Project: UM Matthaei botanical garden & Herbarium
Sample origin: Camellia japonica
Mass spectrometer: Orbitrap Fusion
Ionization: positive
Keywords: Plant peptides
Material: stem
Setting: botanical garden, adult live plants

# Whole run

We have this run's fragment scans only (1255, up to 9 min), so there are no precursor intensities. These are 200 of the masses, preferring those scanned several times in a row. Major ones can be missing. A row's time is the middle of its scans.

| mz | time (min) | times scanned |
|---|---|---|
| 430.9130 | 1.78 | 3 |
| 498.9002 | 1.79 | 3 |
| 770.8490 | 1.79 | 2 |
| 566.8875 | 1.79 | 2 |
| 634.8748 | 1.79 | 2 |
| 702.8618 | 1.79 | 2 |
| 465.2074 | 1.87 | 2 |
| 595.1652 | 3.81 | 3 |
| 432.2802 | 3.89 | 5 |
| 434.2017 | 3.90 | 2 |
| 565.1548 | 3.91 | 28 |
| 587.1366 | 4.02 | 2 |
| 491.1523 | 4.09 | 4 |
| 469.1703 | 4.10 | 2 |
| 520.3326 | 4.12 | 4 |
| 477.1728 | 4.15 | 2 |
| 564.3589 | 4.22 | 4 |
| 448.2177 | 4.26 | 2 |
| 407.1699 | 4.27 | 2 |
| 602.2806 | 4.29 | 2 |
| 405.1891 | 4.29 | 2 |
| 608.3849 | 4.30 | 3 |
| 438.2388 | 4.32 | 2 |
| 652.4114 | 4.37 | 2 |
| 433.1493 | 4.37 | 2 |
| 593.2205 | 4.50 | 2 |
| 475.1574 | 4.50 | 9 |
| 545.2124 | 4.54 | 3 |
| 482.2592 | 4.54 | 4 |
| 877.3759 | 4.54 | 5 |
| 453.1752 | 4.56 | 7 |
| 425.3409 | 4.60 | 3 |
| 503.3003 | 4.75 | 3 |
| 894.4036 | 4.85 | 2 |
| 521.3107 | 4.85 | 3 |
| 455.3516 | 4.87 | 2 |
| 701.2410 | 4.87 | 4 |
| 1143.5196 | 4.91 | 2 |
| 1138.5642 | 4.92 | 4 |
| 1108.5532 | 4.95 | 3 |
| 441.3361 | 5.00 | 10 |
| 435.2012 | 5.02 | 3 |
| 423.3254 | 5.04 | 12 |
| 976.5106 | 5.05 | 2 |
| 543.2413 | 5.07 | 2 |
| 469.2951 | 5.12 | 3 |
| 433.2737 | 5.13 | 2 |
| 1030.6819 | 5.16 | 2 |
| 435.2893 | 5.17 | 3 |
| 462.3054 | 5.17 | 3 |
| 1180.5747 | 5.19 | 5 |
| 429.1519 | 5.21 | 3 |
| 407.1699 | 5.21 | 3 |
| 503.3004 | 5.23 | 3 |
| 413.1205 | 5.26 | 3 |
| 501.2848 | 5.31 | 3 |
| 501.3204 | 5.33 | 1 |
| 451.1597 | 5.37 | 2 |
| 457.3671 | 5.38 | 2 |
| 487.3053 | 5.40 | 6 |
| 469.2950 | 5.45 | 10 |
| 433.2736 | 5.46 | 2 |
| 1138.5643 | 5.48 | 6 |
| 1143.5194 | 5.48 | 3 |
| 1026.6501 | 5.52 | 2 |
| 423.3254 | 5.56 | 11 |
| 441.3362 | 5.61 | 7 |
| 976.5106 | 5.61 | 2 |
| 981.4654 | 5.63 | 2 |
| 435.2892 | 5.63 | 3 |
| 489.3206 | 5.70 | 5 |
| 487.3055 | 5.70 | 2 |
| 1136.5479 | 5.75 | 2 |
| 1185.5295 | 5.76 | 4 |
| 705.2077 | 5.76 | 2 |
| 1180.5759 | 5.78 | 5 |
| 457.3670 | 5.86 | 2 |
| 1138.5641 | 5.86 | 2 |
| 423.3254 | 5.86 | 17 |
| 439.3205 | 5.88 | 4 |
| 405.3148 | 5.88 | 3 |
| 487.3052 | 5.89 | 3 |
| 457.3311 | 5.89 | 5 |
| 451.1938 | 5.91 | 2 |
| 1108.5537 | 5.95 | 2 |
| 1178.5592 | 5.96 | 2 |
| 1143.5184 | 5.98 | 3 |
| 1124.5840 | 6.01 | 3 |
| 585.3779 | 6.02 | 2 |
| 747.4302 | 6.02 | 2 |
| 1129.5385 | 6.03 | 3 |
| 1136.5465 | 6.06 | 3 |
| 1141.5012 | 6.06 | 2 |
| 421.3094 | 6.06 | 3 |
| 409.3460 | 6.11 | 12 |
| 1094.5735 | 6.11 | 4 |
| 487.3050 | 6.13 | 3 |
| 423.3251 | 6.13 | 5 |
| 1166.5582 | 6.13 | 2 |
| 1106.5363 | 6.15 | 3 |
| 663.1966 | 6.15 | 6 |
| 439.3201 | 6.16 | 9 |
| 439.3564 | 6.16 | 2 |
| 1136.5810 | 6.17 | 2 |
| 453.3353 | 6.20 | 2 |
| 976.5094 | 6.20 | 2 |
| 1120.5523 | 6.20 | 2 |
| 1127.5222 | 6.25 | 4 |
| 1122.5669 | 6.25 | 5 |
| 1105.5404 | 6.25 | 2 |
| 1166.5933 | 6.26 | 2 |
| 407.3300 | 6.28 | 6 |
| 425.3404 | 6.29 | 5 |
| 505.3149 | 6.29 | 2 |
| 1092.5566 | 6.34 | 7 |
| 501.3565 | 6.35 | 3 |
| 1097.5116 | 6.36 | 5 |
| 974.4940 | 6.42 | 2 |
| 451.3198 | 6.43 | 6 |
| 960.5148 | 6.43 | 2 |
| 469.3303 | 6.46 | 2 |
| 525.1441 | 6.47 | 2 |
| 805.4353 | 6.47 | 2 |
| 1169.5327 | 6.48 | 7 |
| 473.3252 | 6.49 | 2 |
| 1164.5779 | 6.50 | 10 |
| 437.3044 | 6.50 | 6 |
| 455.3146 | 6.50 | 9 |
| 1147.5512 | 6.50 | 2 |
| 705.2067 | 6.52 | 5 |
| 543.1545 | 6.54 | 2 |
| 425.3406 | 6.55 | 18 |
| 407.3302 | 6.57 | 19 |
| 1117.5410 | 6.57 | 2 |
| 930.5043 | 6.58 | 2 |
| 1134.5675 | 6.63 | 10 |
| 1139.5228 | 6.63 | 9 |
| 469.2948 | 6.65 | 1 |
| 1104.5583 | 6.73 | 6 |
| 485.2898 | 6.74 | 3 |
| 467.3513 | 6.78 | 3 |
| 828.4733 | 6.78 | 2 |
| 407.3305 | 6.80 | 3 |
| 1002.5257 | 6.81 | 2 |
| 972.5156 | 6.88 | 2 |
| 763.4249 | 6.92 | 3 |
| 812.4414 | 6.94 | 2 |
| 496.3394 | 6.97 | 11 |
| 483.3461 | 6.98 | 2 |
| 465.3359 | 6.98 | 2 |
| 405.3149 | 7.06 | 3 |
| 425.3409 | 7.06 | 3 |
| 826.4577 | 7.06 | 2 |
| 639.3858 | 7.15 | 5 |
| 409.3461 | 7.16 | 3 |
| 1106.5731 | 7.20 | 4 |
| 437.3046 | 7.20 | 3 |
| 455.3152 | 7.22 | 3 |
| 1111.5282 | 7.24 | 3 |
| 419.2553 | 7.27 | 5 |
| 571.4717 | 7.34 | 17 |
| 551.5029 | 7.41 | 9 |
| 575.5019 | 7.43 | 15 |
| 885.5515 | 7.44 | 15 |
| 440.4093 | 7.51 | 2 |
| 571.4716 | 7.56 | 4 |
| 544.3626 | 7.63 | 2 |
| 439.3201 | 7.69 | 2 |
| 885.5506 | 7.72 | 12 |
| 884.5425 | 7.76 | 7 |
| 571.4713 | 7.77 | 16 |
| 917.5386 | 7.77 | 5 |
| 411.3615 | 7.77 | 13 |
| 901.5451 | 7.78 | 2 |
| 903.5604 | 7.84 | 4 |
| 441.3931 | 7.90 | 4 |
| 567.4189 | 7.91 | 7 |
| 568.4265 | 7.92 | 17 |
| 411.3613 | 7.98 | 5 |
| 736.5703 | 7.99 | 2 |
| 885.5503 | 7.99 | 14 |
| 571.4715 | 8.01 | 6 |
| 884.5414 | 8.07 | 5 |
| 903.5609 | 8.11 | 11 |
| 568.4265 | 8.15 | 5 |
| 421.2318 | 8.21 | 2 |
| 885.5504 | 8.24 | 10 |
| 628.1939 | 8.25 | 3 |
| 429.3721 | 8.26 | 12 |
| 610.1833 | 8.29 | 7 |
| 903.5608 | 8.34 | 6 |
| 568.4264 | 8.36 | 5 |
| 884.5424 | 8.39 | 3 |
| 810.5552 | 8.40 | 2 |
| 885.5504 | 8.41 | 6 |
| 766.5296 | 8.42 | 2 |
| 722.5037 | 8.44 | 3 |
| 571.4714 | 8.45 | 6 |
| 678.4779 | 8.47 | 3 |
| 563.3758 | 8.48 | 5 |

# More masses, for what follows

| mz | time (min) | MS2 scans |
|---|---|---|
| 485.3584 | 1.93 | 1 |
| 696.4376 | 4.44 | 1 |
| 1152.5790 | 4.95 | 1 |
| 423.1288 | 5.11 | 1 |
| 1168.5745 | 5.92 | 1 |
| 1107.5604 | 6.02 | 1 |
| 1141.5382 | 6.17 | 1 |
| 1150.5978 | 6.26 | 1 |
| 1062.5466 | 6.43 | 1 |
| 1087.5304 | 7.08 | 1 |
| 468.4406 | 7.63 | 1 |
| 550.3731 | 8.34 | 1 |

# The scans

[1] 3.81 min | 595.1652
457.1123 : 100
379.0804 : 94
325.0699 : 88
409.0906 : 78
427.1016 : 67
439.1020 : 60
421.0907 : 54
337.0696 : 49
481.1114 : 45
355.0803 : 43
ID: Peaks explained: 457.1123 C23H21O10+, 427.1016 C22H19O9+, 337.0696 C19H13O6+, 325.0699 C18H13O6+. Vicenin 2, C27H30O15, [M+H]+, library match (level 2). SMILES O=c1cc(-c2ccc(O)cc2)oc2c(C3OC(CO)C(O)C(O)C3O)c(O)c(C3OC(CO)C(O)C(O)C3O)c(O)c12

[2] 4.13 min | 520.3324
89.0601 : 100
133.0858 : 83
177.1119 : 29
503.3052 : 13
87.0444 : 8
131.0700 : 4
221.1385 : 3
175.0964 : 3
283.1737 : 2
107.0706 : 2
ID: Fragment formulas: 133.0858 C6H13O3+, 89.0601 C4H9O2+. Neutral formula C22H46O12 ([M+NH4]+); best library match undecaethylene glycol, SMILES C(CO)OCCOCCOCCOCCOCCOCCOCCOCCOCCOCCO. Class: Organic oxygen compounds / Organooxygen compounds.

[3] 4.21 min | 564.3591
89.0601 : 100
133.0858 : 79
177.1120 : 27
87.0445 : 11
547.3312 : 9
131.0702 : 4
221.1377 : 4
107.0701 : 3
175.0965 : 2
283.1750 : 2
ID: Assigned product ions: 177.1120 C8H17O4+, 133.0858 C6H13O3+, 89.0601 C4H9O2+. Neutral formula C24H50O13 ([M+NH4]+); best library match dodecaethylene glycol, SMILES C(O)COCCOCCOCCOCCOCCOCCOCCOCCOCCOCCOCCO. Belongs to Organic oxygen compounds > Organooxygen compounds.

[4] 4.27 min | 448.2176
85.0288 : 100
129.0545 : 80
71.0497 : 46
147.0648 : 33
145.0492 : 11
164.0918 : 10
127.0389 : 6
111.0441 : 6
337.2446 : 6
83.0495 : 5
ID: Fragments: 164.0918 C6H14NO4+, 147.0648 C6H11O4+, 145.0492 C6H9O4+, 129.0545 C6H9O3+, 85.0288 C4H5O2+, 71.0497 C4H7O+. [M+NH4]+ of C20H30O10; a weak lead is CC1OC(OC2C(O)C(CO)OC(OCCc3ccccc3)C2O)C(O)C(O)C1O or something close to it. Likely class: Organooxygen compounds.

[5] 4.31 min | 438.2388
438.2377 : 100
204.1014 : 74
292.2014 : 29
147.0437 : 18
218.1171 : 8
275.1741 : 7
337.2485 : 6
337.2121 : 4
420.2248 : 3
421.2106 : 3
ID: Losses: C9H6O2 (a coumaroyl unit) to 292.2014. Characteristic ions: 147.0437 coumaroyl acylium. C25H31N3O4, [M+H]+: Dicoumaroyl Spermidine or an isomer (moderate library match). O=C(C=Cc1ccc(O)cc1)NCCCCNCCCNC(=O)C=Cc1ccc(O)cc1

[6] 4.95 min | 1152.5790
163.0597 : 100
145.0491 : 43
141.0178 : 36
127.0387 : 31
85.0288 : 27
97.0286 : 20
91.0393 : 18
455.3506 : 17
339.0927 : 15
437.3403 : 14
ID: Fragments: 163.0597 C6H11O5+, 145.0491 C6H9O4+, 141.0178 C6H5O4+, 127.0387 C6H7O3+. [M+NH4]+ of C54H86O25; a weak lead is CC1(C)CC2C3=CCC4C5(C)CCC(OC6OC(C(=O)O)C(O)C(OC7OC(CO)C(O)C(O)C7O)C6OC6OC(CO)C(O)C(O)C6O)C(C)(C)C5CCC4(C)C3(C)CCC2(C(=O)OC2OC(CO)C(O)C(O)C2O)CC1O or something close to it.

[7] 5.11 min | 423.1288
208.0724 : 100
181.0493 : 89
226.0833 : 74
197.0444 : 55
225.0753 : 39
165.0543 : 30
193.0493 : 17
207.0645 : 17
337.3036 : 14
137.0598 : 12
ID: Assigned product ions: 225.0753 C11H13O5+, 197.0444 C9H9O5+, 181.0493 C9H9O4+, 165.0543 C9H9O3+. [M+H]+ of C20H22O10; a weak lead is COc1cc(C(=O)C(CO)Oc2c(OC)cc(C(=O)O)cc2OC)cc(OC)c1O or something close to it.
Candidates for C20H22O10 [M+H]+, with the chance of each: COc1cc(C(=O)C(CO)Oc2c(OC)cc(C(=O)O)cc2OC)cc(OC)c1O (45%); other (55%)

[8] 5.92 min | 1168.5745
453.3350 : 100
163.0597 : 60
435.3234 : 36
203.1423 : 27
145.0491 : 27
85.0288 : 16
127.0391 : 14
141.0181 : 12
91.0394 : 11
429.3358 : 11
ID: Peaks explained: 453.3350 C30H45O3+, 163.0597 C6H11O5+. [M+NH4]+ of C54H86O26; a weak lead is CC1(CO)CCC2(C(=O)OC3OC(COC4OC(CO)C(O)C(O)C4O)C(O)C(OC4OC(CO)C(O)C(O)C4O)C3O)CCC3(C)C(=CCC4C5(C)CCC(OC6OC(CO)C(O)C(O)C6O)C(C)(C(=O)O)C5CCC43C)C2C1 or something close to it.
Candidates for C54H86O26 [M+NH4]+, with the chance of each: CC1(CO)CCC2(C(=O)OC3OC(COC4OC(CO)C(O)C(O)C4O)C(O)C(OC4OC(CO)C(O)C(O)C4O)C3O)CCC3(C)C(=CCC4C5(C)CCC(OC6OC(CO)C(O)C(O)C6O)C(C)(C(=O)O)C5CCC43C)C2C1 (14%); CC1(C)CCC2(C(=O)OC3OC(COC4OC(CO)C(O)C(O)C4OC4OC(CO)C(O)C(O)C4O)C(O)C(OC4OC(CO)C(O)C(O)C4O)C3O)C(O)CC3(C)C(=CCC4C5(C)CCC(O)C(C)(C(=O)O)C5CCC43C)C2C1 (10%); other (76%)

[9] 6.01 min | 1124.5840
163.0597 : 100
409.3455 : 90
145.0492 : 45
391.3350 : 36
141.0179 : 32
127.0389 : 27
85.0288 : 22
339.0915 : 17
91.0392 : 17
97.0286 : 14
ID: [M+NH4]+ of C53H86O24; a weak lead is Camellioside E, CC1(C)CCC2(O)C(O)CC3(C)C(=CCC4C5(C)CCC(OC6OC(C(=O)O)C(O)C(OC7OC(CO)C(O)C(O)C7OC7OC(CO)C(O)C(O)C7O)C6OC6OC(CO)C(O)C(O)C6O)C(C)(C)C5CCC43C)C2C1 or something close to it. Likely class: Prenol lipids.
Candidates for C53H86O24 [M+NH4]+, with the chance of each: Camellioside E, CC1(C)CCC2(O)C(O)CC3(C)C(=CCC4C5(C)CCC(OC6OC(C(=O)O)C(O)C(OC7OC(CO)C(O)C(O)C7OC7OC(CO)C(O)C(O)C7O)C6OC6OC(CO)C(O)C(O)C6O)C(C)(C)C5CCC43C)C2C1 (8%); CC1(C)CC2C3=CCC4C5(C)CCC(OC6OC(C(=O)O)C(O)C(O)C6OC6OC(CO)C(O)C(O)C6OC6OC(CO)C(O)C(O)C6O)C(C)(CO)C5CCC4(C)C3(C)CCC2(C)C(OC2OCC(O)C(O)C2O)C1O (5%); Soyasaponin A2, CC1(C)CC2C3=CCC4C5(C)CCC(OC6OC(C(=O)O)C(O)C(O)C6OC6OC(CO)C(O)C(O)C6O)C(C)(CO)C5CCC4(C)C3(C)CCC2(C)C(OC2OCC(O)C(OC3OC(CO)C(O)C(O)C3O)C2O)C1O (3%); other (84%)

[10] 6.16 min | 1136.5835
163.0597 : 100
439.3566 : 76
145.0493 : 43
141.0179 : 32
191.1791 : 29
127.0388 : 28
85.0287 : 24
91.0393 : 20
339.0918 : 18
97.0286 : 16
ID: Peaks explained: 439.3566 C30H47O2+, 163.0597 C6H11O5+, 145.0493 C6H9O4+, 141.0179 C6H5O4+. C54H86O24, [M+NH4]+: CC1(C)CCC2(C(=O)OC3OC(CO)C(O)C(O)C3O)CCC3(C)C(=CCC4C5(C)CCC(OC6OC(C(=O)O)C(OC7OC(CO)C(O)C(O)C7O)C(OC7OC(CO)C(O)C(O)C7O)C6O)C(C)(C)C5CCC43C)C2C1 or an isomer (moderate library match). (Prenol lipids)

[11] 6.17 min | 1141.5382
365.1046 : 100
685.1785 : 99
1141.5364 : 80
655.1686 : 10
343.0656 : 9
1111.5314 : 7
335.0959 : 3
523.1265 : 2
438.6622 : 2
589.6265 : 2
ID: Elutes with scan 10, and together they fit one molecule, C54H86O24, as [M+NH4]+ there and [M+Na]+ here. From this scan alone: Fragment formulas: 1111.5314 C53H84NaO23+, 685.1785 C24H38NaO21+, 655.1686 C23H36NaO20+, 365.1046 C12H22NaO11+. [M+Na]+ of C54H86O24; a weak lead is CC1(C)CCC2(CO)C(=O)CC3(C)C(=CCC4C5(C)CCC(OC6OC(C(=O)O)C(O)C(OC7OC(CO)C(O)C(O)C7OC7OC(CO)C(O)C(O)C7O)C6OC6OC(CO)C(O)C(O)C6O)C(C)(C)C5CCC43C)C2C1 or something close to it. Likely class: Organooxygen compounds.
Candidates for C54H86O24 [M+Na]+, with the chance of each: CC1(C)CCC2(CO)C(=O)CC3(C)C(=CCC4C5(C)CCC(OC6OC(C(=O)O)C(O)C(OC7OC(CO)C(O)C(O)C7OC7OC(CO)C(O)C(O)C7O)C6OC6OC(CO)C(O)C(O)C6O)C(C)(C)C5CCC43C)C2C1 (14%); other (86%)

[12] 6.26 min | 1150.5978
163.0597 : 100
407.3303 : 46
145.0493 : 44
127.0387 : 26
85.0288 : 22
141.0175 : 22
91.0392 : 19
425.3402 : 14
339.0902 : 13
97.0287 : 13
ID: Fragment formulas: 407.3303 C29H43O+, 163.0597 C6H11O5+, 145.0493 C6H9O4+, 127.0387 C6H7O3+. [M+NH4]+ of C55H88O24; a weak lead is COC(=O)C1OC(OC2CCC3(C)C(CCC4(C)C3CC=C3C5CC(C)(C)CCC5(C(=O)OC5OC(CO)C(O)C(O)C5O)CCC34C)C2(C)C)C(OC2OC(CO)C(O)C(O)C2O)C(OC2OC(CO)C(O)C(O)C2O)C1O or something close to it.

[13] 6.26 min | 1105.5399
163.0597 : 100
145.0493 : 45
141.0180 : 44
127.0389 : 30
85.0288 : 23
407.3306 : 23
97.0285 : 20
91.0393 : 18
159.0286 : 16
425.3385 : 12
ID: Peaks explained: 163.0597 C6H11O5+, 145.0493 C6H9O4+, 141.0180 C6H5O4+. [M+H]+ of C53H84O24; a weak lead is Camellioside a, CC1(C)CCC2(O)C(=O)CC3(C)C(=CCC4C5(C)CCC(OC6OC(C(=O)O)C(O)C(OC7OC(CO)C(O)C(O)C7OC7OC(CO)C(O)C(O)C7O)C6OC6OC(CO)C(O)C(O)C6O)C(C)(C)C5CCC43C)C2C1 or something close to it.
Candidates for C53H84O24 [M+H]+, with the chance of each: Camellioside a, CC1(C)CCC2(O)C(=O)CC3(C)C(=CCC4C5(C)CCC(OC6OC(C(=O)O)C(O)C(OC7OC(CO)C(O)C(O)C7OC7OC(CO)C(O)C(O)C7O)C6OC6OC(CO)C(O)C(O)C6O)C(C)(C)C5CCC43C)C2C1 (13%); Camellidin II, CC1(C)CCC2C(=O)CC3(C)C(=CCC4C5(C)CCC(OC6OC(C(=O)O)C(O)C(OC7OC(CO)C(O)C(O)C7OC7OC(CO)C(O)C(O)C7O)C6OC6OC(CO)C(O)C(O)C6O)C(C)(C)C5CCC43C)C2(O)C1 (13%); other (74%)

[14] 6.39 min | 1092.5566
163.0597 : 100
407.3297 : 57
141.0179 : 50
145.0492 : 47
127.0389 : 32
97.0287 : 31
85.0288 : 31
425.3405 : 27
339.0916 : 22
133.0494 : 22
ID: Assigned ions: 407.3297 C29H43O+, 163.0597 C6H11O5+, 141.0179 C6H5O4+. [M+NH4]+ of C52H82O23; a weak lead is CC1(C)CCC2(O)C(=O)CC3(C)C(=CCC4C5(C)CCC(OC6OC(C(=O)O)C(O)C(OC7OC(CO)C(O)C(O)C7OC7OCC(O)C(O)C7O)C6OC6OC(CO)C(O)C(O)C6O)C(C)(C)C5CCC43C)C2C1 or something close to it.
Candidates for C52H82O23 [M+NH4]+, with the chance of each: CC1(C)CCC2(O)C(=O)CC3(C)C(=CCC4C5(C)CCC(OC6OC(C(=O)O)C(O)C(OC7OC(CO)C(O)C(O)C7OC7OCC(O)C(O)C7O)C6OC6OC(CO)C(O)C(O)C6O)C(C)(C)C5CCC43C)C2C1 (21%); CC1(C)CCC2(O)C(=O)CC3(C)C(=CCC4C5(C)CCC(OC6OC(C(=O)O)C(O)C(OC7OC(CO)C(O)C(O)C7O)C6OC6OCC(O)C(O)C6OC6OC(CO)C(O)C(O)C6O)C(C)(C)C5CCC43C)C2C1 (4%); other (75%)

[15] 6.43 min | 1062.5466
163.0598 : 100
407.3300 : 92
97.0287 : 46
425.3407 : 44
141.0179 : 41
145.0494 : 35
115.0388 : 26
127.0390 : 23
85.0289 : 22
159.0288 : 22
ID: Peaks explained: 425.3407 C29H45O2+, 407.3300 C29H43O+, 163.0598 C6H11O5+, 145.0494 C6H9O4+, 141.0179 C6H5O4+, 97.0287 C5H5O2+. [M+NH4]+ of C51H80O22; a weak lead is CC1(C)CCC2(O)C(=O)CC3(C)C(=CCC4C5(C)CCC(OC6OC(C(=O)O)C(OC7OC(CO)C(O)C7O)C(OC7OCC(O)C(O)C7O)C6OC6OC(CO)C(O)C(O)C6O)C(C)(C)C5CCC43C)C2C1 or something close to it.

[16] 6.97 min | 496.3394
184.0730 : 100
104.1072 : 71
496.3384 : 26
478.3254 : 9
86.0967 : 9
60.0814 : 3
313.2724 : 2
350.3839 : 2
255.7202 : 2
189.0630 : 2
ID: Assigned ions: 184.0730 C5H15NO4P+, 104.1072 C5H14NO+, 86.0967 C5H12N+. [M+H]+ of LPC 16:0, C24H50NO7P (rule-based lipid annotation).

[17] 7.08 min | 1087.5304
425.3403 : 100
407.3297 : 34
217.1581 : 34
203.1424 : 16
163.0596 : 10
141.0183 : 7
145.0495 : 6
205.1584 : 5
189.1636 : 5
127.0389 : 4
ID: Fragments: 425.3403 C29H45O2+, 407.3297 C29H43O+. [M+H]+ of C53H82O23; a weak lead is CC1(C)CCC2=C(C1)C1=CCC3C4(C)CCC(OC5OC(C(=O)O)C(O)C(OC6OC(CO)C(O)C(O)C6OC6OC(CO)C(O)C(O)C6O)C5OC5OC(CO)C(O)C(O)C5O)C(C)(C)C4CCC3(C)C1(C)CC2=O or something close to it.
Candidates, with the chance of each: CC1(C)CCC2=C(C1)C1=CCC3C4(C)CCC(OC5OC(C(=O)O)C(O)C(OC6OC(CO)C(O)C(O)C6OC6OC(CO)C(O)C(O)C6O)C5OC5OC(CO)C(O)C(O)C5O)C(C)(C)C4CCC3(C)C1(C)CC2=O as [M+H]+ (21%); Camellidin II, CC1(C)CCC2C(=O)CC3(C)C(=CCC4C5(C)CCC(OC6OC(C(=O)O)C(O)C(OC7OC(CO)C(O)C(O)C7OC7OC(CO)C(O)C(O)C7O)C6OC6OC(CO)C(O)C(O)C6O)C(C)(C)C5CCC43C)C2(O)C1 as [M+H-H2O]+ (7%); Camellioside a, CC1(C)CCC2(O)C(=O)CC3(C)C(=CCC4C5(C)CCC(OC6OC(C(=O)O)C(O)C(OC7OC(CO)C(O)C(O)C7OC7OC(CO)C(O)C(O)C7O)C6OC6OC(CO)C(O)C(O)C6O)C(C)(C)C5CCC43C)C2C1 as [M+H-H2O]+ (3%); other (69%)

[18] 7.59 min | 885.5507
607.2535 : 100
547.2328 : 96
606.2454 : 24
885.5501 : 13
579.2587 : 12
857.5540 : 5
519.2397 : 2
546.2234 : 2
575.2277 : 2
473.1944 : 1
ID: Peaks explained: 607.2535 C35H35N4O6+, 579.2587 C34H35N4O5+, 547.2328 C33H31N4O4+. [M+H]+ of C55H72N4O6; a weak lead is Pheophytin-b, C=Cc1c(C)c2cc3nc(c4c5[nH]c(cc6nc(cc1[nH]2)C(C=O)=C6CC)c(C)c5C(=O)C4C(=O)OC)C(CCC(=O)OCC=C(C)CCCC(C)CCCC(C)CCCC(C)C)C3C or something close to it.

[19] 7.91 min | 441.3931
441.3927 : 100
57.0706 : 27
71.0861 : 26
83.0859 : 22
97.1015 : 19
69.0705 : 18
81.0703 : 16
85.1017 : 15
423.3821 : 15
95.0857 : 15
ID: Neutral losses: H2O to 423.3821. Assigned ions: 97.1015 C7H13+, 83.0859 C6H11+, 71.0861 C5H11+, 57.0706 C4H9+. Tentatively the lipid MG 24:1 (C27H52O4, [M+H]+).

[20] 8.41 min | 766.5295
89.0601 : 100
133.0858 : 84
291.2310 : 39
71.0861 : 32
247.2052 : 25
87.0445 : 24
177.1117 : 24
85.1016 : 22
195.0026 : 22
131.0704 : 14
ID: Fragment formulas: 291.2310 C19H31O2+, 133.0858 C6H13O3+, 89.0601 C4H9O2+. [M+NH4]+ of C39H72O13; a weak lead is CCCCCCCCCc1ccc(OCCOCCOCCOCCOCCOCCOCCOCCOCCOCCOCCOCCO)cc1 or something close to it.
Candidates for C39H72O13 [M+NH4]+, with the chance of each: CCCCCCCCCc1ccc(OCCOCCOCCOCCOCCOCCOCCOCCOCCOCCOCCOCCO)cc1 (33%); CCCCCCC(C)(C)c1ccc(OCCOCCOCCOCCOCCOCCOCCOCCOCCOCCOCCOCCO)cc1 (4%); other (63%)

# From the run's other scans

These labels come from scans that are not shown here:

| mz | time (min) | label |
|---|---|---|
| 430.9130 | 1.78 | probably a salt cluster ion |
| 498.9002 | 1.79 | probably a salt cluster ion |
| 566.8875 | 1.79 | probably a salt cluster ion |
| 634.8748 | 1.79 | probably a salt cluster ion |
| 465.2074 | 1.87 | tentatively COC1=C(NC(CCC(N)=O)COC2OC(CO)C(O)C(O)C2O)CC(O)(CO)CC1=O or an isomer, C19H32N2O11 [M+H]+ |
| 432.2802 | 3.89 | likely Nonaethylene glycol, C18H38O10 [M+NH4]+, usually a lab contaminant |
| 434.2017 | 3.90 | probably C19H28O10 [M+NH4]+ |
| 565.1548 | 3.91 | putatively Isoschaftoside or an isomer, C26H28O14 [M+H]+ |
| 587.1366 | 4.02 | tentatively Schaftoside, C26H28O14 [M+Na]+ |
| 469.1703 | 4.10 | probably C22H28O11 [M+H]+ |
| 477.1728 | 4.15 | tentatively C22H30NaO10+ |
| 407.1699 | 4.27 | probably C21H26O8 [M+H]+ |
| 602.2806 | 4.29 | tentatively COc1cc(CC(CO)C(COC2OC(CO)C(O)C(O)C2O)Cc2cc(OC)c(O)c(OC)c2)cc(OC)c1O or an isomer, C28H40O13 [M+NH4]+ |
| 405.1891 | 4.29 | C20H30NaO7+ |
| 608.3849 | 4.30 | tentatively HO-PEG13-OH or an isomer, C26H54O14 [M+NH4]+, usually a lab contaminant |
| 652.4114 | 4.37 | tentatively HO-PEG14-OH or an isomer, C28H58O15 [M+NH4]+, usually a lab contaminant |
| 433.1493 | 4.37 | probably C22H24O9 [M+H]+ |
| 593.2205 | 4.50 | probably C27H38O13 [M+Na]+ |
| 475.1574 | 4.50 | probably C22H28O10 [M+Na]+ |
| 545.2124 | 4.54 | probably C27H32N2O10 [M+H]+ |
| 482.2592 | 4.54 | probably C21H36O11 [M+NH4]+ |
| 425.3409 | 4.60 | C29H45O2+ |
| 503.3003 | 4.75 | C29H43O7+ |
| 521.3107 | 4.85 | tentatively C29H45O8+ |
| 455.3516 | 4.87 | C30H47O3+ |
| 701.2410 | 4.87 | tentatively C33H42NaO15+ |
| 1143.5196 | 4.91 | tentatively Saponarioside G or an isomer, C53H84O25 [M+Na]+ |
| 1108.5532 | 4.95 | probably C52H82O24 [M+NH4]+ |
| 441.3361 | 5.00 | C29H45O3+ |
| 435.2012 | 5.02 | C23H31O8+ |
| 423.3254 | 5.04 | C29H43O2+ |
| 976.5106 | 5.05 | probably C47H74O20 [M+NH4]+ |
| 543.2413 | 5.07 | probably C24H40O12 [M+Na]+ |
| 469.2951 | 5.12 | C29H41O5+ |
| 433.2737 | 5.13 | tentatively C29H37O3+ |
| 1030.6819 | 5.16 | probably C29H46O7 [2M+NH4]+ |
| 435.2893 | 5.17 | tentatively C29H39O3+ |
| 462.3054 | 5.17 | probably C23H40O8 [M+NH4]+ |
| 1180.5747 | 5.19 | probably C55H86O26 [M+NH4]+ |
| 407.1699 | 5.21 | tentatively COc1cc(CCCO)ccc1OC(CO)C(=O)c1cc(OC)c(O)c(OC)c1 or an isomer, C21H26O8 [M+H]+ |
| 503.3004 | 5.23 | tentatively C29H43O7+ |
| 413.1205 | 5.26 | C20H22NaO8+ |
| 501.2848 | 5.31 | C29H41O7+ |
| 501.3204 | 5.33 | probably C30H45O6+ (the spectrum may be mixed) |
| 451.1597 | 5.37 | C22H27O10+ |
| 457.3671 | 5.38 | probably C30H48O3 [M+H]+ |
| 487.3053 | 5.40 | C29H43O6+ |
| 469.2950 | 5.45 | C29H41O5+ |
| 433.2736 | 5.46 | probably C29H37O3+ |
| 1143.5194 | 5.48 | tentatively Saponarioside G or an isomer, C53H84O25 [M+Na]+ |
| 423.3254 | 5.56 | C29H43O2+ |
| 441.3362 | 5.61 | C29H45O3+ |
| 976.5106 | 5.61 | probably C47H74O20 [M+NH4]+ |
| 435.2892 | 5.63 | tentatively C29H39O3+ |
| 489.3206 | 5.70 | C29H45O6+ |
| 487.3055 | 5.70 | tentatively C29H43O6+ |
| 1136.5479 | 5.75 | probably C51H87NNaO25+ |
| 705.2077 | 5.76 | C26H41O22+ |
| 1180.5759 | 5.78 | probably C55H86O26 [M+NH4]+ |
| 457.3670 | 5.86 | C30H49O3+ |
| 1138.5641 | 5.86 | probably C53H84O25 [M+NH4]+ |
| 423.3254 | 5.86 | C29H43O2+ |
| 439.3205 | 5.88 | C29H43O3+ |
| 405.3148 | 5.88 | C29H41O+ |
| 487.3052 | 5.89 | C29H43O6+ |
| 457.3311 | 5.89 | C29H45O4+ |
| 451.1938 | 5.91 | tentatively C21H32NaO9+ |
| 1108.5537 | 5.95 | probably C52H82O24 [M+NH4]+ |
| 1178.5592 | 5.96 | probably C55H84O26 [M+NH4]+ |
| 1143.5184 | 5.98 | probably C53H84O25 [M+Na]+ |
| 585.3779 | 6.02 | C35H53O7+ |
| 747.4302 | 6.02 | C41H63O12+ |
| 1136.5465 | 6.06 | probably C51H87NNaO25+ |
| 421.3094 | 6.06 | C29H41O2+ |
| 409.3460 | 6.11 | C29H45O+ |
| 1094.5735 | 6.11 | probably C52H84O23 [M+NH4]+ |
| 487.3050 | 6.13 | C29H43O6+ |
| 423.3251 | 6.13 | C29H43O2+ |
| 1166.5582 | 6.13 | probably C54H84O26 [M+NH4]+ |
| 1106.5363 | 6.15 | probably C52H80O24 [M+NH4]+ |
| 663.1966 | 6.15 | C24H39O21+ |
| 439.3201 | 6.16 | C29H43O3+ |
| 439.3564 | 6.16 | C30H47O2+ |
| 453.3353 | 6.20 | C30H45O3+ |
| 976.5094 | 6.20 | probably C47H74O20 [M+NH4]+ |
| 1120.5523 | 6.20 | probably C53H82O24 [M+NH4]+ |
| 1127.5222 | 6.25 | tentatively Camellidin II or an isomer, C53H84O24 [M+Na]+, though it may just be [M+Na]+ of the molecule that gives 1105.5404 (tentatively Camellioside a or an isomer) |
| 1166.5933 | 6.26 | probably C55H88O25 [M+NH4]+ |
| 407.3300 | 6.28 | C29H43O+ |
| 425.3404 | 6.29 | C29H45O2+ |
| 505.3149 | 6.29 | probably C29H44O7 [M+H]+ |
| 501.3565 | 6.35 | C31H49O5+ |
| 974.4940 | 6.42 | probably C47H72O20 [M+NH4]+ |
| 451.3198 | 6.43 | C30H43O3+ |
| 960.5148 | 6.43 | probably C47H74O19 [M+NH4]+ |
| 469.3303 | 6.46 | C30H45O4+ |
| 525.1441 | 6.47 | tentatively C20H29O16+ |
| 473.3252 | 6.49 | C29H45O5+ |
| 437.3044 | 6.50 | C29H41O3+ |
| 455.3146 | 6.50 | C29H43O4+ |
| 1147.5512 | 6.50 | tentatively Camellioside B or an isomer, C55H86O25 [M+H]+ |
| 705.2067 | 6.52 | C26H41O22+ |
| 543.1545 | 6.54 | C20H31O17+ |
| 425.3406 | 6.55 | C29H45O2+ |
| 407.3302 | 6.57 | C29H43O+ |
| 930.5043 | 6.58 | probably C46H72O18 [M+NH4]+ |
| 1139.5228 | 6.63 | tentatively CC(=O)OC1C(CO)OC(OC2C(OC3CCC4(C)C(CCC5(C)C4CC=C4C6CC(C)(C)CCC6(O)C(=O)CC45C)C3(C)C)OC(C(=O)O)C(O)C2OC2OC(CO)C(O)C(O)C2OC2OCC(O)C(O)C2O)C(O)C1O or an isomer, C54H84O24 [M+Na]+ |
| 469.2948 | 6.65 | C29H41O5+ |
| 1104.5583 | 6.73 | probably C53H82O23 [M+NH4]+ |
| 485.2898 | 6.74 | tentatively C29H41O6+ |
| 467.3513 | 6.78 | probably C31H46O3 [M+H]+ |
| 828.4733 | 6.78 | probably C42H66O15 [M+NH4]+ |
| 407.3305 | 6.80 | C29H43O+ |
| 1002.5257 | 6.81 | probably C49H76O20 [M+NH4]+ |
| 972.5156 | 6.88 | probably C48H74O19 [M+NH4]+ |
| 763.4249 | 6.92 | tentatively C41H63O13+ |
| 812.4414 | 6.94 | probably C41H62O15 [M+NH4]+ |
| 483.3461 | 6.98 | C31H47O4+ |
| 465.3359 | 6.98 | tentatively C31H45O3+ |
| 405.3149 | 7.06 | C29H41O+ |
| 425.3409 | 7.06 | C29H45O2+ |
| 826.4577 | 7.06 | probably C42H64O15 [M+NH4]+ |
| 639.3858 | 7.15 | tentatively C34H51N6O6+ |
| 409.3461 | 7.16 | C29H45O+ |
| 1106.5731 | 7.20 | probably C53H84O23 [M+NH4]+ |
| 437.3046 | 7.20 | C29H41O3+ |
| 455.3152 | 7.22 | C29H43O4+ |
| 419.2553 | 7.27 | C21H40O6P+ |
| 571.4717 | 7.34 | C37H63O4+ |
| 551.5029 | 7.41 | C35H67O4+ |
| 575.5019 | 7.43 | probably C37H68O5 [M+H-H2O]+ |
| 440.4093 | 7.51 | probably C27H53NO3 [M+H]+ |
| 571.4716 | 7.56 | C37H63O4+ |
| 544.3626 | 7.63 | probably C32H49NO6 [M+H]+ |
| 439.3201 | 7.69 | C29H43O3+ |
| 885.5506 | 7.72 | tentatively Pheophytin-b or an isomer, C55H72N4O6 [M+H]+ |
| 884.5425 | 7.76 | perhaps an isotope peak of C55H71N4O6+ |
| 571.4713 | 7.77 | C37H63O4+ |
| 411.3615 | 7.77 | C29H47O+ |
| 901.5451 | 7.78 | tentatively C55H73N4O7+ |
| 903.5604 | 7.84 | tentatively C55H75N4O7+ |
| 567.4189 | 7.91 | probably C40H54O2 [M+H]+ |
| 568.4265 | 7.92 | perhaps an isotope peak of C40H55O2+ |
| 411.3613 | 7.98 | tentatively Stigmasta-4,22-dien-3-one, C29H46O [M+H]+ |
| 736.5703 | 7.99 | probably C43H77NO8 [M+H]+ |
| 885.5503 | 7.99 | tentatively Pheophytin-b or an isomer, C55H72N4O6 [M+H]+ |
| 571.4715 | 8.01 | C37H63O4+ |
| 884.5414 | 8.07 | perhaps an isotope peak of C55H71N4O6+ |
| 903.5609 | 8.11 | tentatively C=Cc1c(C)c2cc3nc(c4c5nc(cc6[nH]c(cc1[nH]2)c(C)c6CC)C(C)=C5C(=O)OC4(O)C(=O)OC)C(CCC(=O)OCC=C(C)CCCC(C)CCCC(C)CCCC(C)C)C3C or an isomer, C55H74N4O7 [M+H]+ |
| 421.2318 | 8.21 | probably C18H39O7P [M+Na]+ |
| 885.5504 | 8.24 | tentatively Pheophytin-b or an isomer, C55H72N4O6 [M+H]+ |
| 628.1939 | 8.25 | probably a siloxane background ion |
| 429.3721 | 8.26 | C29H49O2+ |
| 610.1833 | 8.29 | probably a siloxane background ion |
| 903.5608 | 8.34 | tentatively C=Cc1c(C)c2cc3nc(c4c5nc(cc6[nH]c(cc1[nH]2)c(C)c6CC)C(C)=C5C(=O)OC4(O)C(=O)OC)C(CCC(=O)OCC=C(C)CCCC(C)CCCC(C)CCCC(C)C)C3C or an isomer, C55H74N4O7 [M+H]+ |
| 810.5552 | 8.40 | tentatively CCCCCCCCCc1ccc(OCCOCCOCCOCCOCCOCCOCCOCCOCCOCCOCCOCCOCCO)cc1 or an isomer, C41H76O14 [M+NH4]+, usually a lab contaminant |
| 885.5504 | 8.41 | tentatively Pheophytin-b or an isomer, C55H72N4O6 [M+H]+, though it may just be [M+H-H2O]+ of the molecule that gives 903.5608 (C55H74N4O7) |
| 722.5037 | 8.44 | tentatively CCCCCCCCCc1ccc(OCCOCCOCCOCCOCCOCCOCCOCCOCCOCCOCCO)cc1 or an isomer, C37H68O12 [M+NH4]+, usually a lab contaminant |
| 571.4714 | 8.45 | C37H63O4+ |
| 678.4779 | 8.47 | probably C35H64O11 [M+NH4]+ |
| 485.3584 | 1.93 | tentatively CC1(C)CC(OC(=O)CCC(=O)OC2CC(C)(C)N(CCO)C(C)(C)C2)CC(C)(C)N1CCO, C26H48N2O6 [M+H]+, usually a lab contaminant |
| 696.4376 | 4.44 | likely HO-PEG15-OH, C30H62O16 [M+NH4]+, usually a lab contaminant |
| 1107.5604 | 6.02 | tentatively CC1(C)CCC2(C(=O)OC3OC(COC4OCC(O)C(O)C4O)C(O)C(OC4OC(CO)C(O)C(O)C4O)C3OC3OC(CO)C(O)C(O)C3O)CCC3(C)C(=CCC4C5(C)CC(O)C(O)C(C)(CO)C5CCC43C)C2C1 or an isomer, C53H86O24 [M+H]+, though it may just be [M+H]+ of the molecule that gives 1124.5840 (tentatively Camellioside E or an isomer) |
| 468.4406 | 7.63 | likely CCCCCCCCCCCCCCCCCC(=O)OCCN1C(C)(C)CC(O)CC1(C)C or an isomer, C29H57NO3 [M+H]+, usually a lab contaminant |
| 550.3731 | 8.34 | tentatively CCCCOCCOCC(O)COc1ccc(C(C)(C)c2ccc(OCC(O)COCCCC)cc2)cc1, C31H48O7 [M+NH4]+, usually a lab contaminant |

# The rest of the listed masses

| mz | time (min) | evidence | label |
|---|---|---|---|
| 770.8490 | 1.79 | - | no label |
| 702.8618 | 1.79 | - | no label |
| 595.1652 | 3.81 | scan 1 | putatively Vicenin 2, C27H30O15 [M+H]+ |
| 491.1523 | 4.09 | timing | probably [M+Na]+ of the molecule that gives 469.1703 (C22H28O11) |
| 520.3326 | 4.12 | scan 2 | putatively undecaethylene glycol, C22H46O12 [M+NH4]+, usually a lab contaminant |
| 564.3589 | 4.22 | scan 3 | putatively dodecaethylene glycol, C24H50O13 [M+NH4]+, usually a lab contaminant |
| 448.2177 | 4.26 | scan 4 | tentatively CC1OC(OC2C(O)C(CO)OC(OCCc3ccccc3)C2O)C(O)C(O)C1O or an isomer, C20H30O10 [M+NH4]+ |
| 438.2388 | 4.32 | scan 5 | tentatively Dicoumaroyl Spermidine or an isomer, C25H31N3O4 [M+H]+ |
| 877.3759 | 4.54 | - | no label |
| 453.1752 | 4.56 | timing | probably [M+H]+ of the molecule that gives 475.1574 (C22H28O10) |
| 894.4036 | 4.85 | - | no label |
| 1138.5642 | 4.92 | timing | probably [M+NH4]+ of the molecule that gives 1143.5196 (tentatively Saponarioside G or an isomer) |
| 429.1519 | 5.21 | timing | probably [M+Na]+ of the molecule that gives 407.1699 (C21H26O8) |
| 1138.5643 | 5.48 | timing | probably [M+NH4]+ of the molecule that gives 1143.5194 (tentatively Saponarioside G or an isomer) |
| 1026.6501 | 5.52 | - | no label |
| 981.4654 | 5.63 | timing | probably [M+Na]+ of the molecule that gives 976.5106 (C47H74O20) |
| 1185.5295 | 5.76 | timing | probably [M+Na]+ of the molecule that gives 1180.5759 (C55H86O26) |
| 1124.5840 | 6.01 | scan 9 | tentatively Camellioside E or an isomer, C53H86O24 [M+NH4]+ |
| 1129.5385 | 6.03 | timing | probably [M+Na]+ of the molecule that gives 1124.5840 (tentatively Camellioside E or an isomer) |
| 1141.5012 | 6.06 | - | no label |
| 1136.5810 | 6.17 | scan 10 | tentatively CC1(C)CCC2(C(=O)OC3OC(CO)C(O)C(O)C3O)CCC3(C)C(=CCC4C5(C)CCC(OC6OC(C(=O)O)C(OC7OC(CO)C(O)C(O)C7O)C(OC7OC(CO)C(O)C(O)C7O)C6O)C(C)(C)C5CCC43C)C2C1 or an isomer, C54H86O24 [M+NH4]+ |
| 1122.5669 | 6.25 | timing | probably [M+NH4]+ of the molecule that gives 1105.5404 (tentatively Camellioside a or an isomer) |
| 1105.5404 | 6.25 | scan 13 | tentatively Camellioside a or an isomer, C53H84O24 [M+H]+ |
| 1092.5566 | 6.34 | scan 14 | tentatively CC1(C)CCC2(O)C(=O)CC3(C)C(=CCC4C5(C)CCC(OC6OC(C(=O)O)C(O)C(OC7OC(CO)C(O)C(O)C7OC7OCC(O)C(O)C7O)C6OC6OC(CO)C(O)C(O)C6O)C(C)(C)C5CCC43C)C2C1 or an isomer, C52H82O23 [M+NH4]+ |
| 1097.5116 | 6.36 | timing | probably [M+Na]+ of the molecule that gives 1092.5566 (C52H82O23) |
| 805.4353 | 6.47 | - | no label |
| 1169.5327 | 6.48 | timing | probably [M+Na]+ of the molecule that gives 1147.5512 (tentatively Camellioside B or an isomer) |
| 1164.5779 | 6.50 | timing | probably [M+NH4]+ of the molecule that gives 1147.5512 (tentatively Camellioside B or an isomer) |
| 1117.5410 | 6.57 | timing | probably [M+H]+ of the molecule that gives 1139.5228 (C54H84O24) |
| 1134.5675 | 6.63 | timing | probably [M+NH4]+ of the molecule that gives 1139.5228 (C54H84O24) |
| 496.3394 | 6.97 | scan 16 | LPC 16:0, C24H50NO7P [M+H]+ |
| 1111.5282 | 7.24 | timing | probably [M+Na]+ of the molecule that gives 1106.5731 (C53H84O23) |
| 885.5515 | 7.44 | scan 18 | tentatively Pheophytin-b or an isomer, C55H72N4O6 [M+H]+ |
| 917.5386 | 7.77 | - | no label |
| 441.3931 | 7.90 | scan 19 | tentatively MG 24:1, C27H52O4 [M+H]+ |
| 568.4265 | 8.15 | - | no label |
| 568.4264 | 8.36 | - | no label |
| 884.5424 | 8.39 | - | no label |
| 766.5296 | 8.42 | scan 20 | tentatively CCCCCCCCCc1ccc(OCCOCCOCCOCCOCCOCCOCCOCCOCCOCCOCCOCCO)cc1 or an isomer, C39H72O13 [M+NH4]+, usually a lab contaminant |
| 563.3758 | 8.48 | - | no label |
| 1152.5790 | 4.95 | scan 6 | tentatively CC1(C)CC2C3=CCC4C5(C)CCC(OC6OC(C(=O)O)C(O)C(OC7OC(CO)C(O)C(O)C7O)C6OC6OC(CO)C(O)C(O)C6O)C(C)(C)C5CCC4(C)C3(C)CCC2(C(=O)OC2OC(CO)C(O)C(O)C2O)CC1O or an isomer, C54H86O25 [M+NH4]+ |
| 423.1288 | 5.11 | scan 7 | tentatively COc1cc(C(=O)C(CO)Oc2c(OC)cc(C(=O)O)cc2OC)cc(OC)c1O or an isomer, C20H22O10 [M+H]+ |
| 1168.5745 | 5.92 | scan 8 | tentatively CC1(CO)CCC2(C(=O)OC3OC(COC4OC(CO)C(O)C(O)C4O)C(O)C(OC4OC(CO)C(O)C(O)C4O)C3O)CCC3(C)C(=CCC4C5(C)CCC(OC6OC(CO)C(O)C(O)C6O)C(C)(C(=O)O)C5CCC43C)C2C1 or an isomer, C54H86O26 [M+NH4]+ |
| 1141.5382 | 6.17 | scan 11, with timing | tentatively CC1(C)CCC2(CO)C(=O)CC3(C)C(=CCC4C5(C)CCC(OC6OC(C(=O)O)C(O)C(OC7OC(CO)C(O)C(O)C7OC7OC(CO)C(O)C(O)C7O)C6OC6OC(CO)C(O)C(O)C6O)C(C)(C)C5CCC43C)C2C1 or an isomer, C54H86O24 [M+Na]+, though it may just be [M+Na]+ of the molecule that gives 1136.5810 (C54H86O24) |
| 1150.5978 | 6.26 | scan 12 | tentatively COC(=O)C1OC(OC2CCC3(C)C(CCC4(C)C3CC=C3C5CC(C)(C)CCC5(C(=O)OC5OC(CO)C(O)C(O)C5O)CCC34C)C2(C)C)C(OC2OC(CO)C(O)C(O)C2O)C(OC2OC(CO)C(O)C(O)C2O)C1O or an isomer, C55H88O24 [M+NH4]+ |
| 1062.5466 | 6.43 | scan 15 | tentatively CC1(C)CCC2(O)C(=O)CC3(C)C(=CCC4C5(C)CCC(OC6OC(C(=O)O)C(OC7OC(CO)C(O)C7O)C(OC7OCC(O)C(O)C7O)C6OC6OC(CO)C(O)C(O)C6O)C(C)(C)C5CCC43C)C2C1 or an isomer, C51H80O22 [M+NH4]+ |
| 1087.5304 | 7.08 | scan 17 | tentatively CC1(C)CCC2=C(C1)C1=CCC3C4(C)CCC(OC5OC(C(=O)O)C(O)C(OC6OC(CO)C(O)C(O)C6OC6OC(CO)C(O)C(O)C6O)C5OC5OC(CO)C(O)C(O)C5O)C(C)(C)C4CCC3(C)C1(C)CC2=O or an isomer, C53H82O23 [M+H]+ |

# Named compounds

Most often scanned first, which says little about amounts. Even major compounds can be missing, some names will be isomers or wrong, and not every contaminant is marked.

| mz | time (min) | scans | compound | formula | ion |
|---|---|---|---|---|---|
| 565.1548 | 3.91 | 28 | putatively Isoschaftoside or an isomer | C26H28O14 | [M+H]+ |
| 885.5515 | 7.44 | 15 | tentatively Pheophytin-b or an isomer | C55H72N4O6 | [M+H]+ |
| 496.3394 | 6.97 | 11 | LPC 16:0 | C24H50NO7P | [M+H]+ |
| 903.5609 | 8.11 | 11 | tentatively C=Cc1c(C)c2cc3nc(c4c5nc(cc6[nH]c(cc1[nH]2)c(C)c6CC)C(C)=C5C(=O)OC4(O)C(=O)OC)C(CCC(=O)OCC=C(C)CCCC(C)CCCC(C)CCCC(C)C)C3C or an isomer | C55H74N4O7 | [M+H]+ |
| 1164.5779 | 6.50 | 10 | tentatively Camellioside B or an isomer | C55H86O25 | probably [M+NH4]+ |
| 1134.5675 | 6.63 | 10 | tentatively CC(=O)OC1C(CO)OC(OC2C(OC3CCC4(C)C(CCC5(C)C4CC=C4C6CC(C)(C)CCC6(O)C(=O)CC45C)C3(C)C)OC(C(=O)O)C(O)C2OC2OC(CO)C(O)C(O)C2OC2OCC(O)C(O)C2O)C(O)C1O or an isomer | C54H84O24 | probably [M+NH4]+ |
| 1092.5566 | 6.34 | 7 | tentatively CC1(C)CCC2(O)C(=O)CC3(C)C(=CCC4C5(C)CCC(OC6OC(C(=O)O)C(O)C(OC7OC(CO)C(O)C(O)C7OC7OCC(O)C(O)C7O)C6OC6OC(CO)C(O)C(O)C6O)C(C)(C)C5CCC43C)C2C1 or an isomer | C52H82O23 | [M+NH4]+ |
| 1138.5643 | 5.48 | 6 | tentatively Saponarioside G or an isomer | C53H84O25 | probably [M+NH4]+ |
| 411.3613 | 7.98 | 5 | tentatively Stigmasta-4,22-dien-3-one | C29H46O | [M+H]+ |
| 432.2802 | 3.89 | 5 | likely Nonaethylene glycol, usually a lab contaminant | C18H38O10 | [M+NH4]+ |
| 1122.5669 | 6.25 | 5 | tentatively Camellioside a or an isomer | C53H84O24 | probably [M+NH4]+ |
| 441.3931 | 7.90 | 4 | tentatively MG 24:1 | C27H52O4 | [M+H]+ |
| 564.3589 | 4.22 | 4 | putatively dodecaethylene glycol, usually a lab contaminant | C24H50O13 | [M+NH4]+ |
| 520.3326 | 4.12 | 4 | putatively undecaethylene glycol, usually a lab contaminant | C22H46O12 | [M+NH4]+ |
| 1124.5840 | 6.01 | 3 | tentatively Camellioside E or an isomer | C53H86O24 | [M+NH4]+ |
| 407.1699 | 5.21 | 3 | tentatively COc1cc(CCCO)ccc1OC(CO)C(=O)c1cc(OC)c(O)c(OC)c1 or an isomer | C21H26O8 | [M+H]+ |
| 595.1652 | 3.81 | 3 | putatively Vicenin 2 | C27H30O15 | [M+H]+ |
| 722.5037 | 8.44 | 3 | tentatively CCCCCCCCCc1ccc(OCCOCCOCCOCCOCCOCCOCCOCCOCCOCCOCCO)cc1 or an isomer, usually a lab contaminant | C37H68O12 | [M+NH4]+ |
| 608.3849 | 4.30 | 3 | tentatively HO-PEG13-OH or an isomer, usually a lab contaminant | C26H54O14 | [M+NH4]+ |
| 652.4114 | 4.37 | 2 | tentatively HO-PEG14-OH or an isomer, usually a lab contaminant | C28H58O15 | [M+NH4]+ |
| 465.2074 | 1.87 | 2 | tentatively COC1=C(NC(CCC(N)=O)COC2OC(CO)C(O)C(O)C2O)CC(O)(CO)CC1=O or an isomer | C19H32N2O11 | [M+H]+ |
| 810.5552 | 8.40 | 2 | tentatively CCCCCCCCCc1ccc(OCCOCCOCCOCCOCCOCCOCCOCCOCCOCCOCCOCCOCCO)cc1 or an isomer, usually a lab contaminant | C41H76O14 | [M+NH4]+ |
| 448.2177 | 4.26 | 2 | tentatively CC1OC(OC2C(O)C(CO)OC(OCCc3ccccc3)C2O)C(O)C(O)C1O or an isomer | C20H30O10 | [M+NH4]+ |
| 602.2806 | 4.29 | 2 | tentatively COc1cc(CC(CO)C(COC2OC(CO)C(O)C(O)C2O)Cc2cc(OC)c(O)c(OC)c2)cc(OC)c1O or an isomer | C28H40O13 | [M+NH4]+ |
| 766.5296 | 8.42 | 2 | tentatively CCCCCCCCCc1ccc(OCCOCCOCCOCCOCCOCCOCCOCCOCCOCCOCCOCCO)cc1 or an isomer, usually a lab contaminant | C39H72O13 | [M+NH4]+ |
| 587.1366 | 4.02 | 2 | tentatively Schaftoside | C26H28O14 | [M+Na]+ |
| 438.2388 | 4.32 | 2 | tentatively Dicoumaroyl Spermidine or an isomer | C25H31N3O4 | [M+H]+ |
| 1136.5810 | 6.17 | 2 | tentatively CC1(C)CCC2(C(=O)OC3OC(CO)C(O)C(O)C3O)CCC3(C)C(=CCC4C5(C)CCC(OC6OC(C(=O)O)C(OC7OC(CO)C(O)C(O)C7O)C(OC7OC(CO)C(O)C(O)C7O)C6O)C(C)(C)C5CCC43C)C2C1 or an isomer | C54H86O24 | [M+NH4]+ |
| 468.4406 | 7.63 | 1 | likely CCCCCCCCCCCCCCCCCC(=O)OCCN1C(C)(C)CC(O)CC1(C)C or an isomer, usually a lab contaminant | C29H57NO3 | [M+H]+ |
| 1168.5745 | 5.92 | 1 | tentatively CC1(CO)CCC2(C(=O)OC3OC(COC4OC(CO)C(O)C(O)C4O)C(O)C(OC4OC(CO)C(O)C(O)C4O)C3O)CCC3(C)C(=CCC4C5(C)CCC(OC6OC(CO)C(O)C(O)C6O)C(C)(C(=O)O)C5CCC43C)C2C1 or an isomer | C54H86O26 | [M+NH4]+ |
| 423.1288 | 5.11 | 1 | tentatively COc1cc(C(=O)C(CO)Oc2c(OC)cc(C(=O)O)cc2OC)cc(OC)c1O or an isomer | C20H22O10 | [M+H]+ |
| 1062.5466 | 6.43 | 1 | tentatively CC1(C)CCC2(O)C(=O)CC3(C)C(=CCC4C5(C)CCC(OC6OC(C(=O)O)C(OC7OC(CO)C(O)C7O)C(OC7OCC(O)C(O)C7O)C6OC6OC(CO)C(O)C(O)C6O)C(C)(C)C5CCC43C)C2C1 or an isomer | C51H80O22 | [M+NH4]+ |
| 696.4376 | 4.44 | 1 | likely HO-PEG15-OH, usually a lab contaminant | C30H62O16 | [M+NH4]+ |
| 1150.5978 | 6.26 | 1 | tentatively COC(=O)C1OC(OC2CCC3(C)C(CCC4(C)C3CC=C3C5CC(C)(C)CCC5(C(=O)OC5OC(CO)C(O)C(O)C5O)CCC34C)C2(C)C)C(OC2OC(CO)C(O)C(O)C2O)C(OC2OC(CO)C(O)C(O)C2O)C1O or an isomer | C55H88O24 | [M+NH4]+ |
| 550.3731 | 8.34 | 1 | tentatively CCCCOCCOCC(O)COc1ccc(C(C)(C)c2ccc(OCC(O)COCCCC)cc2)cc1, usually a lab contaminant | C31H48O7 | [M+NH4]+ |
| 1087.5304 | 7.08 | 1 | tentatively CC1(C)CCC2=C(C1)C1=CCC3C4(C)CCC(OC5OC(C(=O)O)C(O)C(OC6OC(CO)C(O)C(O)C6OC6OC(CO)C(O)C(O)C6O)C5OC5OC(CO)C(O)C(O)C5O)C(C)(C)C4CCC3(C)C1(C)CC2=O or an isomer | C53H82O23 | [M+H]+ |
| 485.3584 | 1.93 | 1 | tentatively CC1(C)CC(OC(=O)CCC(=O)OC2CC(C)(C)N(CCO)C(C)(C)C2)CC(C)(C)N1CCO, usually a lab contaminant | C26H48N2O6 | [M+H]+ |
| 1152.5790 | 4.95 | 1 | tentatively CC1(C)CC2C3=CCC4C5(C)CCC(OC6OC(C(=O)O)C(O)C(OC7OC(CO)C(O)C(O)C7O)C6OC6OC(CO)C(O)C(O)C6O)C(C)(C)C5CCC4(C)C3(C)CCC2(C(=O)OC2OC(CO)C(O)C(O)C2O)CC1O or an isomer | C54H86O25 | [M+NH4]+ |